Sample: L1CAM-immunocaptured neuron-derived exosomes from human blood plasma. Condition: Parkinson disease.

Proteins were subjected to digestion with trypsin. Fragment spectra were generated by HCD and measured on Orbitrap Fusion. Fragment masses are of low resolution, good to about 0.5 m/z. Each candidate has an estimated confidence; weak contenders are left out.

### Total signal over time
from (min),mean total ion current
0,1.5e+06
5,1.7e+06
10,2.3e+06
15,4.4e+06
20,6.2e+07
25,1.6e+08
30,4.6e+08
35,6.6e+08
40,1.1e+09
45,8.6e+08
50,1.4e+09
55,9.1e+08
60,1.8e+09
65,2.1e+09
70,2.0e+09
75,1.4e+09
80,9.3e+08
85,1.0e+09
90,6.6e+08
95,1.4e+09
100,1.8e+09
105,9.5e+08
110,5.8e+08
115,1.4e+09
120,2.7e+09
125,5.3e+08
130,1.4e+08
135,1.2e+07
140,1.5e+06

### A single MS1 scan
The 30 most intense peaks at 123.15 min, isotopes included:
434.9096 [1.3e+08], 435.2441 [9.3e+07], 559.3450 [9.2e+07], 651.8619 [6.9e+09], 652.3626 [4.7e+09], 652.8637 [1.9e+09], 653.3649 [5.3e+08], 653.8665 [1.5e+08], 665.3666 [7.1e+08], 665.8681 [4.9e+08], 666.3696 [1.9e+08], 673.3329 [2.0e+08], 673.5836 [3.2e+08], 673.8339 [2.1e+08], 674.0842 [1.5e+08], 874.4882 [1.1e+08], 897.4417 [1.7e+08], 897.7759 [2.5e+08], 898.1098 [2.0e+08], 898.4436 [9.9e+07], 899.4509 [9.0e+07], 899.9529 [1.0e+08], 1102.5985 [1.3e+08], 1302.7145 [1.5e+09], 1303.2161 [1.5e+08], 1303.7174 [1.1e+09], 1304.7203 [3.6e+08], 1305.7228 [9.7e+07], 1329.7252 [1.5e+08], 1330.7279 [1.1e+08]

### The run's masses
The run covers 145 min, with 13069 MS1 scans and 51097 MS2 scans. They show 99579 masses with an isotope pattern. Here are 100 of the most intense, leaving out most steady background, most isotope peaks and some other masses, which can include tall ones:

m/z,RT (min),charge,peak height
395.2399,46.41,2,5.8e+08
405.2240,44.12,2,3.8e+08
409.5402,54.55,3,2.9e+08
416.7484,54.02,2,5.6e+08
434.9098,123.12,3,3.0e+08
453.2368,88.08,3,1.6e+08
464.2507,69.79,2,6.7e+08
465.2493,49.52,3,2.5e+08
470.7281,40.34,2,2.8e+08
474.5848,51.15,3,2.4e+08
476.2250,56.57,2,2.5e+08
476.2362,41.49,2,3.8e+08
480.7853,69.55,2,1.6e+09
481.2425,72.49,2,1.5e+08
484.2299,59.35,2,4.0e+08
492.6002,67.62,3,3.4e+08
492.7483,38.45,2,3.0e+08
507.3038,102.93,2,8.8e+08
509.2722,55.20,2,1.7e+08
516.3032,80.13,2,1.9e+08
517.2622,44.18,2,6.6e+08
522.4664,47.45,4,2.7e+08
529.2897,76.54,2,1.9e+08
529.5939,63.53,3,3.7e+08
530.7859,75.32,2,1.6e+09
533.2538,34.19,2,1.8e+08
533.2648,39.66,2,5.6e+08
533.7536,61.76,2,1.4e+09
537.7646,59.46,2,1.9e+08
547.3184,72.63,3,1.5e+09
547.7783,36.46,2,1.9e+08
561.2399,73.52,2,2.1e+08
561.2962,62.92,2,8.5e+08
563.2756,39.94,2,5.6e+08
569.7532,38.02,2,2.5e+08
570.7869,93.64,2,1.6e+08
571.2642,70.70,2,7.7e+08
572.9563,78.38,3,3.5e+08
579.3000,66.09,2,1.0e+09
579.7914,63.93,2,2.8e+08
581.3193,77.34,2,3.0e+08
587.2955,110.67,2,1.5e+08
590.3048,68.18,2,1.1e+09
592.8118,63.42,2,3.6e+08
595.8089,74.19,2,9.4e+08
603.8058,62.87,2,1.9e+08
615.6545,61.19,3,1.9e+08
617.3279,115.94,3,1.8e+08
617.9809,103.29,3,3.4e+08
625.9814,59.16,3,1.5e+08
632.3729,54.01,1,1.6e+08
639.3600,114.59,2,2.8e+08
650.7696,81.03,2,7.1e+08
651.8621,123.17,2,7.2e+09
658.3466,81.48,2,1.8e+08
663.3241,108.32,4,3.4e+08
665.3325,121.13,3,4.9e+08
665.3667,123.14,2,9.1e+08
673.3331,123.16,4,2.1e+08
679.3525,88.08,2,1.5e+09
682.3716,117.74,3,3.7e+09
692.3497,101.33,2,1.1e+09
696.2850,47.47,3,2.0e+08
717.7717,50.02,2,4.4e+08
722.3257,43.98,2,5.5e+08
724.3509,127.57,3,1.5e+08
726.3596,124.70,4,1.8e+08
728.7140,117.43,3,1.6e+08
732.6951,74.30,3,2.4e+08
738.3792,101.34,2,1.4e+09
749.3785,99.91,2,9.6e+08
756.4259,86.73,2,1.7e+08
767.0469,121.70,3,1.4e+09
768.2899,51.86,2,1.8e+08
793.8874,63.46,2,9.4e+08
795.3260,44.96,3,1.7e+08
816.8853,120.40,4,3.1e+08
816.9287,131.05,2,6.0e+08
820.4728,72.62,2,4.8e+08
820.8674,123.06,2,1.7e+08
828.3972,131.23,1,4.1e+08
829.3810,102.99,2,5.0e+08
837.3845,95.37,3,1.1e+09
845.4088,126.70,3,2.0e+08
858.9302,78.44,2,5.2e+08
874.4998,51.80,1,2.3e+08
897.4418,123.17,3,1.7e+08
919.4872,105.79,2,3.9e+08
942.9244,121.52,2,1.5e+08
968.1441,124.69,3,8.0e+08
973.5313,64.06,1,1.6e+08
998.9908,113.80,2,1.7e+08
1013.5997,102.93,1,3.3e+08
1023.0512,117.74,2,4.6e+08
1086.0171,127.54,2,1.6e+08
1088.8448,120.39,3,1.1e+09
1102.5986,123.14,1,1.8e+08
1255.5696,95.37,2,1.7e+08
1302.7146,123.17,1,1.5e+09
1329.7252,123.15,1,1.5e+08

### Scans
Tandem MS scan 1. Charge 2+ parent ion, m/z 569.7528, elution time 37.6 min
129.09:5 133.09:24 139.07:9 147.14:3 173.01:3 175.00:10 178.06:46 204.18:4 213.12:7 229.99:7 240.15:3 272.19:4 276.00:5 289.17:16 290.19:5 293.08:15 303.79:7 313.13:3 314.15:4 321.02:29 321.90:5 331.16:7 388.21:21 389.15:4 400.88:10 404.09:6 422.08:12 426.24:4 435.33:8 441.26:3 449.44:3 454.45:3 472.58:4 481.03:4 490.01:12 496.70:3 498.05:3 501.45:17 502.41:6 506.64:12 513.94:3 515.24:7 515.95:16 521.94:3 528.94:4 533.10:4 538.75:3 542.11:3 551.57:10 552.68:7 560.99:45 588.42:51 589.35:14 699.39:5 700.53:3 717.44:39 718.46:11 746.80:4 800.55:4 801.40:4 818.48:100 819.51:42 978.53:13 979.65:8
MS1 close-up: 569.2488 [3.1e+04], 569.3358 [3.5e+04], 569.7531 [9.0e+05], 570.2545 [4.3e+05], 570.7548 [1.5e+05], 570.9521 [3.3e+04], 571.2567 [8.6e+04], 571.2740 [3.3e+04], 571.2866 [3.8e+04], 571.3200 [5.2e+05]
What each peak is:
133.09,a1
175.00,y1
272.19,y2-NH3
289.17,y2
293.08,a2
321.02,b2
388.21,y3
389.15,y3+i
400.88,y7-H2O(2+)
404.09,b3-H2O
422.08,b3
490.01,y8(2+)
501.45,y4
502.41,y4+i
533.10,b4-H2O
560.99,prec-H2O(2+)
588.42,y5
589.35,y5+i
699.39,y6-H2O
717.44,y6
718.46,y6+i
800.55,y7-H2O
818.48,y7
819.51,y7+i
978.53,y8
979.65,y8+i
Top candidate: C[+57.0215]C[+57.0215]TESLVNR, probability 99%
Source protein: Albumin (ALB, P02768)

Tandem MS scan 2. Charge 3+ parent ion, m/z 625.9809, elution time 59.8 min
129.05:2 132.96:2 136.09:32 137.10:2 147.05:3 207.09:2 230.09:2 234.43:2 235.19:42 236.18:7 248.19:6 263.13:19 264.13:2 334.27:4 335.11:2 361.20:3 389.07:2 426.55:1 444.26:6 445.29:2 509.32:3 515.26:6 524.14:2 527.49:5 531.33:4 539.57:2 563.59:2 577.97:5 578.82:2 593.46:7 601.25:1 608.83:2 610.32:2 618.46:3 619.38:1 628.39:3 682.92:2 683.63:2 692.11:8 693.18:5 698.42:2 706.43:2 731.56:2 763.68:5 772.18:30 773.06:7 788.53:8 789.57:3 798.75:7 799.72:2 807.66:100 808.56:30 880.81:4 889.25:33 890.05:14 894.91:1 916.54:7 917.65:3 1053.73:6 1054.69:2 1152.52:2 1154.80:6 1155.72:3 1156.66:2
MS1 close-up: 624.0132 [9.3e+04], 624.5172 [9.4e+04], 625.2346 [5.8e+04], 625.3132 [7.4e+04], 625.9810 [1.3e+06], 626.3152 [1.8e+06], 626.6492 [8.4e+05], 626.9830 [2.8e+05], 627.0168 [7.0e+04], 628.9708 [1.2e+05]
What each peak is:
136.09,immonium Y
147.05,y1
235.19,a2
248.19,y2
263.13,b2
334.27,b3
444.26,y4
445.29,y4+i
527.49,y10(2+)
531.33,y5
577.97,y11(2+)
692.11,y13(2+)
772.18,y14(2+)
788.53,y8
789.57,y8+i
807.66,y15(2+)
889.25,y16(2+)
916.54,y9
917.65,y9+i
1053.73,y10
1054.69,y10+i
Top candidate: VYAC[+57.0215]EVTHQGLSSPVTK, probability 99%
Source protein: Immunoglobulin kappa light chain (P0DOX7) (or a close relative)

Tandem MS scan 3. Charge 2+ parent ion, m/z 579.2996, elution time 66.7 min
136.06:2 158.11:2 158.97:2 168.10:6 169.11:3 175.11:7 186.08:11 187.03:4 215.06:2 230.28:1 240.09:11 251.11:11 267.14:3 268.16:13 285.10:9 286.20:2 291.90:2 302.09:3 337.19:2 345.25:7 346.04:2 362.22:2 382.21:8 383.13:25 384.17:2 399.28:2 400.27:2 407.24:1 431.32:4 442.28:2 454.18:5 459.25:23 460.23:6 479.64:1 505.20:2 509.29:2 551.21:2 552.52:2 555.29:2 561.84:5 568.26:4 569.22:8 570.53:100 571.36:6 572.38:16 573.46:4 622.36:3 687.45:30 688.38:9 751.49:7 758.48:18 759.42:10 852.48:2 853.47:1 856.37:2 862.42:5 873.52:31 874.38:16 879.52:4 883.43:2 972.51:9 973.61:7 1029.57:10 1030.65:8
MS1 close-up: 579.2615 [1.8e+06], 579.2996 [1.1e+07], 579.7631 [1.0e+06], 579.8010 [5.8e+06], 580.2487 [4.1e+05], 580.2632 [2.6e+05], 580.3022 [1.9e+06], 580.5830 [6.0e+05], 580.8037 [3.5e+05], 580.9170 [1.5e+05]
What each peak is:
168.10,b2-H2O
175.11,y1
186.08,b2
267.14,b3-H2O
268.16,b3-NH3
285.10,b3
345.25,y3
382.21,b4-H2O
383.13,b4-NH3
384.17,b4-NH3+i
400.27,b4
442.28,y4-NH3
454.18,b5-NH3
459.25,y4
460.23,y4+i
555.29,y5-NH3
568.26,b6-H2O
569.22,b6-NH3
570.53,prec-H2O(2+)
572.38,y5
573.46,y5+i
687.45,y6
688.38,y6+i
758.48,y7
759.42,y7+i
873.52,y8
874.38,y8+i
972.51,y9
1029.57,y10
Top candidate: QGVDADINGLR, probability 99%
Source protein: Keratin, type I cytoskeletal 9 (KRT9, P35527) (or a close relative), a common contaminant

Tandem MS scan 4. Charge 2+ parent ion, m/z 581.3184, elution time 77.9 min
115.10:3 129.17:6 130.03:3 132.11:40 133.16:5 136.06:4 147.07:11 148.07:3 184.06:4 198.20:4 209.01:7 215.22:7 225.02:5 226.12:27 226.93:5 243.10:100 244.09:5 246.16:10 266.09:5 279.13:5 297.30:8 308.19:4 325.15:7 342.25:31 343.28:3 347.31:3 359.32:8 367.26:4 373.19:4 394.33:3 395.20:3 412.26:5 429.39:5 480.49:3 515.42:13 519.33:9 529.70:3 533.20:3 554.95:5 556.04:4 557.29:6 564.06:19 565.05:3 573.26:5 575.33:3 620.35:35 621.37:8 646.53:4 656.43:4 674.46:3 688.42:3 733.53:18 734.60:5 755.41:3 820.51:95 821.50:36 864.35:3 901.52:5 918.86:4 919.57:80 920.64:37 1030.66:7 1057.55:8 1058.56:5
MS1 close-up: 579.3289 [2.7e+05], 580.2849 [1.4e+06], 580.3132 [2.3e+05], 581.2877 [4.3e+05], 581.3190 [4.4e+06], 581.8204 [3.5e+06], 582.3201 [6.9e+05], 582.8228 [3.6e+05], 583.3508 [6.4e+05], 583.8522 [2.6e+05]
What each peak is:
129.17,y1-H2O
147.07,y1
215.22,a2
226.12,b2-NH3
243.10,b2
246.16,y2
325.15,b3-NH3
342.25,b3
359.32,y3
367.26,y6(2+)
412.26,b4-NH3
429.39,b4
515.42,y9-H2O(2+)
519.33,y4
620.35,y5
621.37,y5+i
733.53,y6
734.60,y6+i
820.51,y7
821.50,y7+i
901.52,y8-H2O
919.57,y8
920.64,y8+i
1030.66,y9-NH3
Top candidate: NQVSLTC[+57.0215]LVK, probability 99%
Source protein: Immunoglobulin heavy constant gamma 2 (IGHG2, P01859) (or a close relative)

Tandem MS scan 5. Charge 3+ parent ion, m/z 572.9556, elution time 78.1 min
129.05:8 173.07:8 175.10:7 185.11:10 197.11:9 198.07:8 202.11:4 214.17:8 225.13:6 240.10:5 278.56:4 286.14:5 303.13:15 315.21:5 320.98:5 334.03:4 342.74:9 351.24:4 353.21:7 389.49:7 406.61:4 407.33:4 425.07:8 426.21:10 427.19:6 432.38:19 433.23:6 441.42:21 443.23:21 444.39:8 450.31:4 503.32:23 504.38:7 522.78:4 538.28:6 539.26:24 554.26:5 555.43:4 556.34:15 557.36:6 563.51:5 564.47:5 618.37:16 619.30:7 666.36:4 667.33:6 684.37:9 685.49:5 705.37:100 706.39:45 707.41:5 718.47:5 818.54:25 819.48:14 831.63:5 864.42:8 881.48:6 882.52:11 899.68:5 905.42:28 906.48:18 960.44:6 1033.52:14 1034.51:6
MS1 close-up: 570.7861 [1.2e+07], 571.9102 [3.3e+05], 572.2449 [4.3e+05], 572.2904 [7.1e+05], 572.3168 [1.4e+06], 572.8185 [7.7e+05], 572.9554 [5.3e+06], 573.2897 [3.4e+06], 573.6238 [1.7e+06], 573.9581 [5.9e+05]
What each peak is:
175.10,y1
214.17,a2
225.13,b2-NH3
286.14,y2-NH3
303.13,y2
342.74,b6(2+)
353.21,y6(2+)
426.21,b4-NH3
432.38,y3
433.23,y3+i
441.42,b8-H2O(2+)
443.23,b4
444.39,b4+i
450.31,b8(2+)
503.32,y4
504.38,y4+i
538.28,b5-H2O
539.26,b5-NH3
556.34,b5
557.36,b5+i
618.37,y5
619.30,y5+i
666.36,b6-H2O
667.33,b6-NH3
684.37,b6
685.49,b6+i
705.37,y6
706.39,y6+i
818.54,y7
819.48,y7+i
881.48,b8-H2O
905.42,y8
906.48,y8+i
1033.52,y9
1034.51,y9+i
Top candidate: QISNLQQSISDAEQR, probability 99%
Source protein: Keratin, type II cytoskeletal 1 (KRT1, P04264) (or a close relative), a common contaminant

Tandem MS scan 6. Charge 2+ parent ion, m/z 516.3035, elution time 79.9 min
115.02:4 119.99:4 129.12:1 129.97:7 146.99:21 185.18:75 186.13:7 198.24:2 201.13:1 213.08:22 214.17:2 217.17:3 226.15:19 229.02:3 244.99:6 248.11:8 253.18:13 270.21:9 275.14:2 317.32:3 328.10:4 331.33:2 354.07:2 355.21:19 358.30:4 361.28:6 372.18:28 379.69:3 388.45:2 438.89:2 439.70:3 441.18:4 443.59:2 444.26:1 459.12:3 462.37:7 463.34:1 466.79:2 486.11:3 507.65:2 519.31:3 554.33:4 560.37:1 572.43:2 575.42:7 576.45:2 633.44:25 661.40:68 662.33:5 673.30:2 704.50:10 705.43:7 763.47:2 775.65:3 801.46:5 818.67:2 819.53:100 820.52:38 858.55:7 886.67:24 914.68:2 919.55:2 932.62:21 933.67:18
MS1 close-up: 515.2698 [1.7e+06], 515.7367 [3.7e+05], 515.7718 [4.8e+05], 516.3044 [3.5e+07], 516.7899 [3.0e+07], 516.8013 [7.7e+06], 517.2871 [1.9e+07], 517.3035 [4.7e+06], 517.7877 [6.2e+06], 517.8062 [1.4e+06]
What each peak is:
129.12,y1-H2O
146.99,y1
185.18,a2
213.08,b2
248.11,y2
328.10,b3
361.28,y3
462.37,y4
463.34,y4+i
575.42,y5
576.45,y5+i
704.50,y6
801.46,y7-H2O
819.53,y7
820.52,y7+i
932.62,y8
Top candidate: VLDELTLTK, probability 99%
Source protein: Keratin, type I cytoskeletal 10 (KRT10, P13645) (or a close relative), a common contaminant

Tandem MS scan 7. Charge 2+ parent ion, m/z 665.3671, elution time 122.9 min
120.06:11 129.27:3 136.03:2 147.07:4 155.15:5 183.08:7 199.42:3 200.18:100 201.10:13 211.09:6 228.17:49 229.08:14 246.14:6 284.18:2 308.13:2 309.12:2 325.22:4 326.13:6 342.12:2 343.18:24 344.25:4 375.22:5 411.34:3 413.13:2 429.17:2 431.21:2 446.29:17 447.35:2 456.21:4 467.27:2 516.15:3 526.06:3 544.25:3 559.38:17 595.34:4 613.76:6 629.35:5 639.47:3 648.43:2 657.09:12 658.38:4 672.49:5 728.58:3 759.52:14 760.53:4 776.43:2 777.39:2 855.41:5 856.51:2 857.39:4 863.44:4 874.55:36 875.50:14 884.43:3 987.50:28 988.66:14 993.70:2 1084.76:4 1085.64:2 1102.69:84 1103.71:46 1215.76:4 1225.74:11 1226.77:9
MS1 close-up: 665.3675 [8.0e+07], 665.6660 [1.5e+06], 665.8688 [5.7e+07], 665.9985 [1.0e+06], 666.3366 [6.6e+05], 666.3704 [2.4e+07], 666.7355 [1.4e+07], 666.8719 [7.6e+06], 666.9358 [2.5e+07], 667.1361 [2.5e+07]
What each peak is:
147.07,y1
200.18,a2
211.09,b2-NH3
228.17,b2
246.14,y2
325.22,b3-H2O
326.13,b3-NH3
343.18,b3
375.22,y3
446.29,y4
447.35,y4+i
456.21,b4
559.38,y5
658.38,b6
672.49,y6
759.52,y7
760.53,y7+i
874.55,y8
875.50,y8+i
884.43,b8
987.50,y9
988.66,y9+i
1102.69,y10
1103.71,y10+i
1215.76,y11
Top candidate: NLDLDSIIAEVK, probability 99%
Source protein: Keratin, type II cytoskeletal 2 epidermal (KRT2, P35908) (or a close relative), a common contaminant

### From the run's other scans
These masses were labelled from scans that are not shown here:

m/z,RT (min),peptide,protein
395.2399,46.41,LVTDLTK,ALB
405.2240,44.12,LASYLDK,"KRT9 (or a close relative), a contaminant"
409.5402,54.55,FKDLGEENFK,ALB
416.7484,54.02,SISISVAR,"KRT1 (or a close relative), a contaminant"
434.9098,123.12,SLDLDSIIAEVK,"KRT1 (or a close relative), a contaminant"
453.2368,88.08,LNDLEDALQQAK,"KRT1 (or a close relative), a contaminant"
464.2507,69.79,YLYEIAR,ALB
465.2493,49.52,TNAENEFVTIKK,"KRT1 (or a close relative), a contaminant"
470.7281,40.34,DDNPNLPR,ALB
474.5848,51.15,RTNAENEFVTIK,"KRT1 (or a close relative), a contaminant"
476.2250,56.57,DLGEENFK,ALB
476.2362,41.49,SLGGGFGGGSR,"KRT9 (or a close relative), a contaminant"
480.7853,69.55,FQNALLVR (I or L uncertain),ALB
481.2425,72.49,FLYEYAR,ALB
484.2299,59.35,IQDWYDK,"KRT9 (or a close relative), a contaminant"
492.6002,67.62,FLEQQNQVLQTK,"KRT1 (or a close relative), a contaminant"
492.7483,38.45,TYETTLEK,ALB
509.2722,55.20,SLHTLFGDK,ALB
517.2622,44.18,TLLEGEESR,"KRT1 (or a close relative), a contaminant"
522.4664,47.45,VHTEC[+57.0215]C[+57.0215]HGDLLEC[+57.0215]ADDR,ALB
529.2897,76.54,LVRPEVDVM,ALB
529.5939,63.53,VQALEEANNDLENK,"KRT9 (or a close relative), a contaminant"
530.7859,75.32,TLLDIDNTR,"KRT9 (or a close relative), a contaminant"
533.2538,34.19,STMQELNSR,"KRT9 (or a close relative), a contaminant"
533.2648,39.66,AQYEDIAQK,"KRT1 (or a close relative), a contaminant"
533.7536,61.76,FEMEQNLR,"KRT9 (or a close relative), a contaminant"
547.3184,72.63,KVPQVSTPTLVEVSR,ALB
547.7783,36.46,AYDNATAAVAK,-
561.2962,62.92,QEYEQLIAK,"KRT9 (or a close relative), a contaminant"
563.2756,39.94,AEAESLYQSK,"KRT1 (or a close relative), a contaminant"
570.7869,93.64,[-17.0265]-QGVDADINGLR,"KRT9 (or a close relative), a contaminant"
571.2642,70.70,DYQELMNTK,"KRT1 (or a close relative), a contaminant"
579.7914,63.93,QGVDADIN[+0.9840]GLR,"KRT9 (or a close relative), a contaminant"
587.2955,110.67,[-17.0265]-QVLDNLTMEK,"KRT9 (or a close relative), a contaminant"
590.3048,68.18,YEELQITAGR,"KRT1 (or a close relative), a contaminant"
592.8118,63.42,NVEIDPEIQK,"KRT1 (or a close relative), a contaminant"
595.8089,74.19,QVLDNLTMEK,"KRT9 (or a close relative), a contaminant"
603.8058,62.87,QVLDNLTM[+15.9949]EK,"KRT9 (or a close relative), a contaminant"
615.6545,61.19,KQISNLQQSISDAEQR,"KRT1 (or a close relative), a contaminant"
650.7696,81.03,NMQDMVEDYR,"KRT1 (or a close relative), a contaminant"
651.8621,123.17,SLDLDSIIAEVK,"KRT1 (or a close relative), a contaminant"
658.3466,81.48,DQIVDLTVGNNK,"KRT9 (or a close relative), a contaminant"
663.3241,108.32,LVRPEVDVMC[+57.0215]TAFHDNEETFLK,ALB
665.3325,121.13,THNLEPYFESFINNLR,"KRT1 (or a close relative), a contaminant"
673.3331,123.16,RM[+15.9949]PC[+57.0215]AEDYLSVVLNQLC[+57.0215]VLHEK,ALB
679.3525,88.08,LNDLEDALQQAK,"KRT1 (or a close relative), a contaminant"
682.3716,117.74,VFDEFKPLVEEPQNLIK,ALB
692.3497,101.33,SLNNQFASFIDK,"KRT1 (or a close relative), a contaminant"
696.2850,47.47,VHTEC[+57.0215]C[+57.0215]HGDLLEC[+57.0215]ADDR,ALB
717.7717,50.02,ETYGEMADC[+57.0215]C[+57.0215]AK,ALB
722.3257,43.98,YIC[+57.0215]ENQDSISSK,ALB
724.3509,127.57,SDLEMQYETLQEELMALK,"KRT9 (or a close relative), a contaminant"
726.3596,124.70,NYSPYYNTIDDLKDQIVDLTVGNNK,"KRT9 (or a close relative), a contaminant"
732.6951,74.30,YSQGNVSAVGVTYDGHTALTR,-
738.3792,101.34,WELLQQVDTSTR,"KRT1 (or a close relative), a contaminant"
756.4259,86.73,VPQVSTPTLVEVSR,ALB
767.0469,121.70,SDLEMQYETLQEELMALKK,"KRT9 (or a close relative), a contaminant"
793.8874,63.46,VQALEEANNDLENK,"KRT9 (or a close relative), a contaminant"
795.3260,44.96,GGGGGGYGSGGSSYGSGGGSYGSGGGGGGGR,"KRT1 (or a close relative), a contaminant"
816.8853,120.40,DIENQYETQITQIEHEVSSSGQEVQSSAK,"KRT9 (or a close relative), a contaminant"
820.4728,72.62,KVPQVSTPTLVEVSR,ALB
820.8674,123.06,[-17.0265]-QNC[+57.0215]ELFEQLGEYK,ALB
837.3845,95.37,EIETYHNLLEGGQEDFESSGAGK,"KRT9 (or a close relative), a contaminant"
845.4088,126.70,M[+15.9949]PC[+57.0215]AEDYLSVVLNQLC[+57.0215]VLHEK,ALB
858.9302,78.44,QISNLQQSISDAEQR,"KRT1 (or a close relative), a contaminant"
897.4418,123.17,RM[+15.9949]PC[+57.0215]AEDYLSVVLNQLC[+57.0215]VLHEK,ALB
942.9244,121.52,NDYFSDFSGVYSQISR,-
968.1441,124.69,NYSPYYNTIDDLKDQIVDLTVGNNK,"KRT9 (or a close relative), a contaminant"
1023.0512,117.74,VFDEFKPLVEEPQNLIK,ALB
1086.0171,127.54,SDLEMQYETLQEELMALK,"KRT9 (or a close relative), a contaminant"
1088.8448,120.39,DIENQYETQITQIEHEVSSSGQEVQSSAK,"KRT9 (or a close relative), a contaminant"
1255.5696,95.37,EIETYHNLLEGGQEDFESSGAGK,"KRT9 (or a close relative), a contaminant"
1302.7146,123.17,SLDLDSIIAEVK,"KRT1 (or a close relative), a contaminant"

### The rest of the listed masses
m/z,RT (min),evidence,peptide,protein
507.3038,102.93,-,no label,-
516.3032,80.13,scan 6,VLDELTLTK,"KRT10 (or a close relative), a contaminant"
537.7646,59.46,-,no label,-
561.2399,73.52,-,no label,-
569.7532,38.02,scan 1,C[+57.0215]C[+57.0215]TESLVNR,ALB
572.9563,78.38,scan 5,QISNLQQSISDAEQR,"KRT1 (or a close relative), a contaminant"
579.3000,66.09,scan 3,QGVDADINGLR,"KRT9 (or a close relative), a contaminant"
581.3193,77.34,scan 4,NQVSLTC[+57.0215]LVK,IGHG2 (or a close relative)
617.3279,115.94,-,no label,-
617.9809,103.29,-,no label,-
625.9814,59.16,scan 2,VYAC[+57.0215]EVTHQGLSSPVTK,Immunoglobulin kappa light chain (P0DOX7) (or a close relative)
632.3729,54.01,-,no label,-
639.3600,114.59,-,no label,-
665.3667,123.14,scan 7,NLDLDSIIAEVK,"KRT2 (or a close relative), a contaminant"
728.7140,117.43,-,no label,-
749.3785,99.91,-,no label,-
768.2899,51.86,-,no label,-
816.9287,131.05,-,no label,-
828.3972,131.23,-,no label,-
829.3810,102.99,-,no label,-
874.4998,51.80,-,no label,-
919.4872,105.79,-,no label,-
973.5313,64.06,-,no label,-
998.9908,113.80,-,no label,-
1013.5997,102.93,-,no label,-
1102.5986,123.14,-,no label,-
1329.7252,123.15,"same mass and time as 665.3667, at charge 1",NLDLDSIIAEVK,"KRT2 (or a close relative), a contaminant"

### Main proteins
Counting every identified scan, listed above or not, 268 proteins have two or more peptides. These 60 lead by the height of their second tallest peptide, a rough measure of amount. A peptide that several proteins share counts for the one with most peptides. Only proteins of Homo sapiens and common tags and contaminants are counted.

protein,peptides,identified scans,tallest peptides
"Keratin, type II cytoskeletal 1 (KRT1, P04264), a common contaminant",197,1163,7.2e+09 1.7e+09 1.6e+09
"Albumin (ALB, P02768)",244,1142,3.7e+09 1.7e+09 1.6e+09
"Keratin, type I cytoskeletal 9 (KRT9, P35527), a common contaminant",181,1289,1.6e+09 1.4e+09 1.4e+09
"Keratin, type I cytoskeletal 14 (KRT14, P02533), a common contaminant",78,236,2.9e+08 2.3e+08 2.0e+08
"Keratin, type I cytoskeletal 10 (KRT10, P13645), a common contaminant",69,195,2.4e+08 1.9e+08 1.3e+08
"Immunoglobulin heavy constant gamma 2 (IGHG2, P01859)",40,177,3.0e+08 1.2e+08 7.9e+07
"Apolipoprotein A-I (APOA1, P02647)",38,96,1.4e+08 1.2e+08 1.1e+08
"Keratin, type II cytoskeletal 5 (KRT5, P13647), a common contaminant",49,110,1.7e+08 1.1e+08 9.6e+07
Immunoglobulin gamma-1 heavy chain (P0DOX5),25,67,1.3e+08 9.9e+07 8.8e+07
"Trypsin (P00761, Sus scrofa), a common contaminant",11,33,1.3e+08 8.6e+07 7.3e+07
"Keratin, type II cytoskeletal 2 epidermal (KRT2, P35908), a common contaminant",59,125,9.1e+08 7.6e+07 3.7e+07
Immunoglobulin kappa light chain (P0DOX7),33,109,1.5e+08 7.3e+07 3.2e+07
"Alpha-2-macroglobulin (A2M, P01023)",136,324,7.2e+07 7.1e+07 4.3e+07
"Serotransferrin (TF, P02787)",74,183,9.3e+07 6.7e+07 6.6e+07
"Fibrinogen beta chain (FGB, P02675)",63,181,1.6e+08 6.7e+07 3.3e+07
"Keratin, type II cytoskeletal 6B (KRT6B, P04259), a common contaminant",36,63,1.1e+08 6.6e+07 5.6e+07
"Keratin, type II cytoskeletal 6A (KRT6A, P02538), a common contaminant",6,22,1.2e+08 6.5e+07 5.5e+07
"Alpha-1-antitrypsin (SERPINA1, P01009)",47,161,9.8e+07 6.1e+07 5.7e+07
"Keratin, type I cytoskeletal 16 (KRT16, P08779), a common contaminant",42,124,6.7e+07 5.8e+07 5.3e+07
"Immunoglobulin heavy constant alpha 1 (IGHA1, P01876)",34,72,6.3e+07 5.3e+07 3.9e+07
"Fibrinogen alpha chain (FGA, P02671)",58,139,4.5e+07 3.7e+07 3.3e+07
"Fibrinogen gamma chain (FGG, P02679)",51,140,3.7e+07 3.4e+07 3.2e+07
Immunoglobulin lambda-1 light chain (P0DOX8) (or a close relative),16,40,1.4e+08 3.1e+07 2.8e+07
"Haptoglobin (HP, P00738)",42,77,2.9e+07 2.9e+07 2.0e+07
"Fatty acid-binding protein 5 (FABP5, Q01469)",6,9,4.1e+07 2.6e+07 2.2e+07
"Hemoglobin subunit beta (HBB, P68871)",18,29,2.8e+07 2.2e+07 1.4e+07
"Calmodulin-like protein 5 (CALML5, Q9NZT1), a common contaminant",12,24,3.2e+07 2.1e+07 1.6e+07
"Hemopexin (HPX, P02790)",28,53,3.0e+07 1.9e+07 1.7e+07
"Desmoplakin (DSP, P15924)",163,246,2.9e+07 1.7e+07 1.6e+07
"Junction plakoglobin (JUP, P14923)",40,76,2.0e+07 1.6e+07 1.6e+07
"Apolipoprotein E (APOE, P02649)",23,39,2.0e+07 1.6e+07 1.6e+07
"Complement C3 (C3, P01024)",120,226,1.9e+07 1.4e+07 1.3e+07
"Transthyretin (TTR, P02766)",23,46,2.9e+07 1.4e+07 1.2e+07
"Hemoglobin subunit alpha (HBA1, P69905)",10,23,3.6e+07 1.4e+07 1.4e+07
"Hornerin (HRNR, Q86YZ3), a common contaminant",76,187,3.7e+07 1.3e+07 1.0e+07
"Desmoglein-1 (DSG1, Q02413), a common contaminant",46,78,3.1e+07 1.3e+07 1.3e+07
"Desmocollin-1 (DSC1, Q08554), a common contaminant",25,46,3.6e+07 1.2e+07 1.1e+07
"Alpha-1-acid glycoprotein 1 (ORM1, P02763)",8,19,1.4e+07 1.2e+07 8.5e+06
"Complement C4-B (C4B, P0C0L5)",85,124,1.2e+07 1.0e+07 9.4e+06
"Alpha-2-HS-glycoprotein (AHSG, P02765)",11,21,1.1e+07 9.9e+06 4.7e+06
"Apolipoprotein C-I (APOC1, P02654)",7,10,1.1e+07 8.8e+06 5.4e+06
"Fibronectin (FN1, P02751)",63,93,1.1e+07 8.0e+06 5.3e+06
"Ceruloplasmin (CP, P00450)",41,62,8.6e+06 7.8e+06 5.7e+06
"Keratin, type II cytoskeletal 78 (KRT78, Q8N1N4), a common contaminant",20,32,9.5e+06 7.4e+06 7.4e+06
"Immunoglobulin heavy constant mu (IGHM, P01871)",21,37,7.8e+06 7.3e+06 6.9e+06
"Ubiquitin-ribosomal protein eL40 fusion protein (UBA52, P62987) (or a close relative)",5,12,8.9e+06 7.3e+06 1.6e+06
"Plasma protease C1 inhibitor (SERPING1, P05155)",14,20,7.7e+06 7.1e+06 4.2e+06
"Alpha-1-antichymotrypsin (SERPINA3, P01011)",20,30,9.3e+06 6.5e+06 5.9e+06
"Beta-2-glycoprotein 1 (APOH, P02749)",11,19,1.2e+07 6.5e+06 5.0e+06
"Vitronectin (VTN, P04004)",15,22,7.1e+06 6.3e+06 6.1e+06
"Retroviral-like aspartic protease 1 (ASPRV1, Q53RT3)",7,8,1.2e+07 6.3e+06 4.1e+06
"Alpha-1B-glycoprotein (A1BG, P04217)",14,28,6.4e+06 6.2e+06 5.8e+06
"Inter-alpha-trypsin inhibitor heavy chain H2 (ITIH2, P19823)",25,41,8.0e+06 6.0e+06 4.6e+06
"Apolipoprotein A-II (APOA2, P02652)",10,13,2.5e+07 5.7e+06 2.5e+06
"Apolipoprotein D (APOD, P05090)",8,10,7.6e+06 5.5e+06 2.7e+06
"Apolipoprotein B-100 (APOB, P04114)",138,178,9.2e+06 5.4e+06 5.3e+06
"Vitamin D-binding protein (GC, P02774)",27,44,7.7e+06 5.4e+06 5.2e+06
"Cystatin-A (CSTA, P01040)",8,13,5.8e+06 5.3e+06 1.2e+06
"Inter-alpha-trypsin inhibitor heavy chain H1 (ITIH1, P19827)",24,30,7.2e+06 5.2e+06 4.5e+06
"Alpha-1-acid glycoprotein 2 (ORM2, P19652)",5,9,5.6e+06 5.1e+06 1.7e+06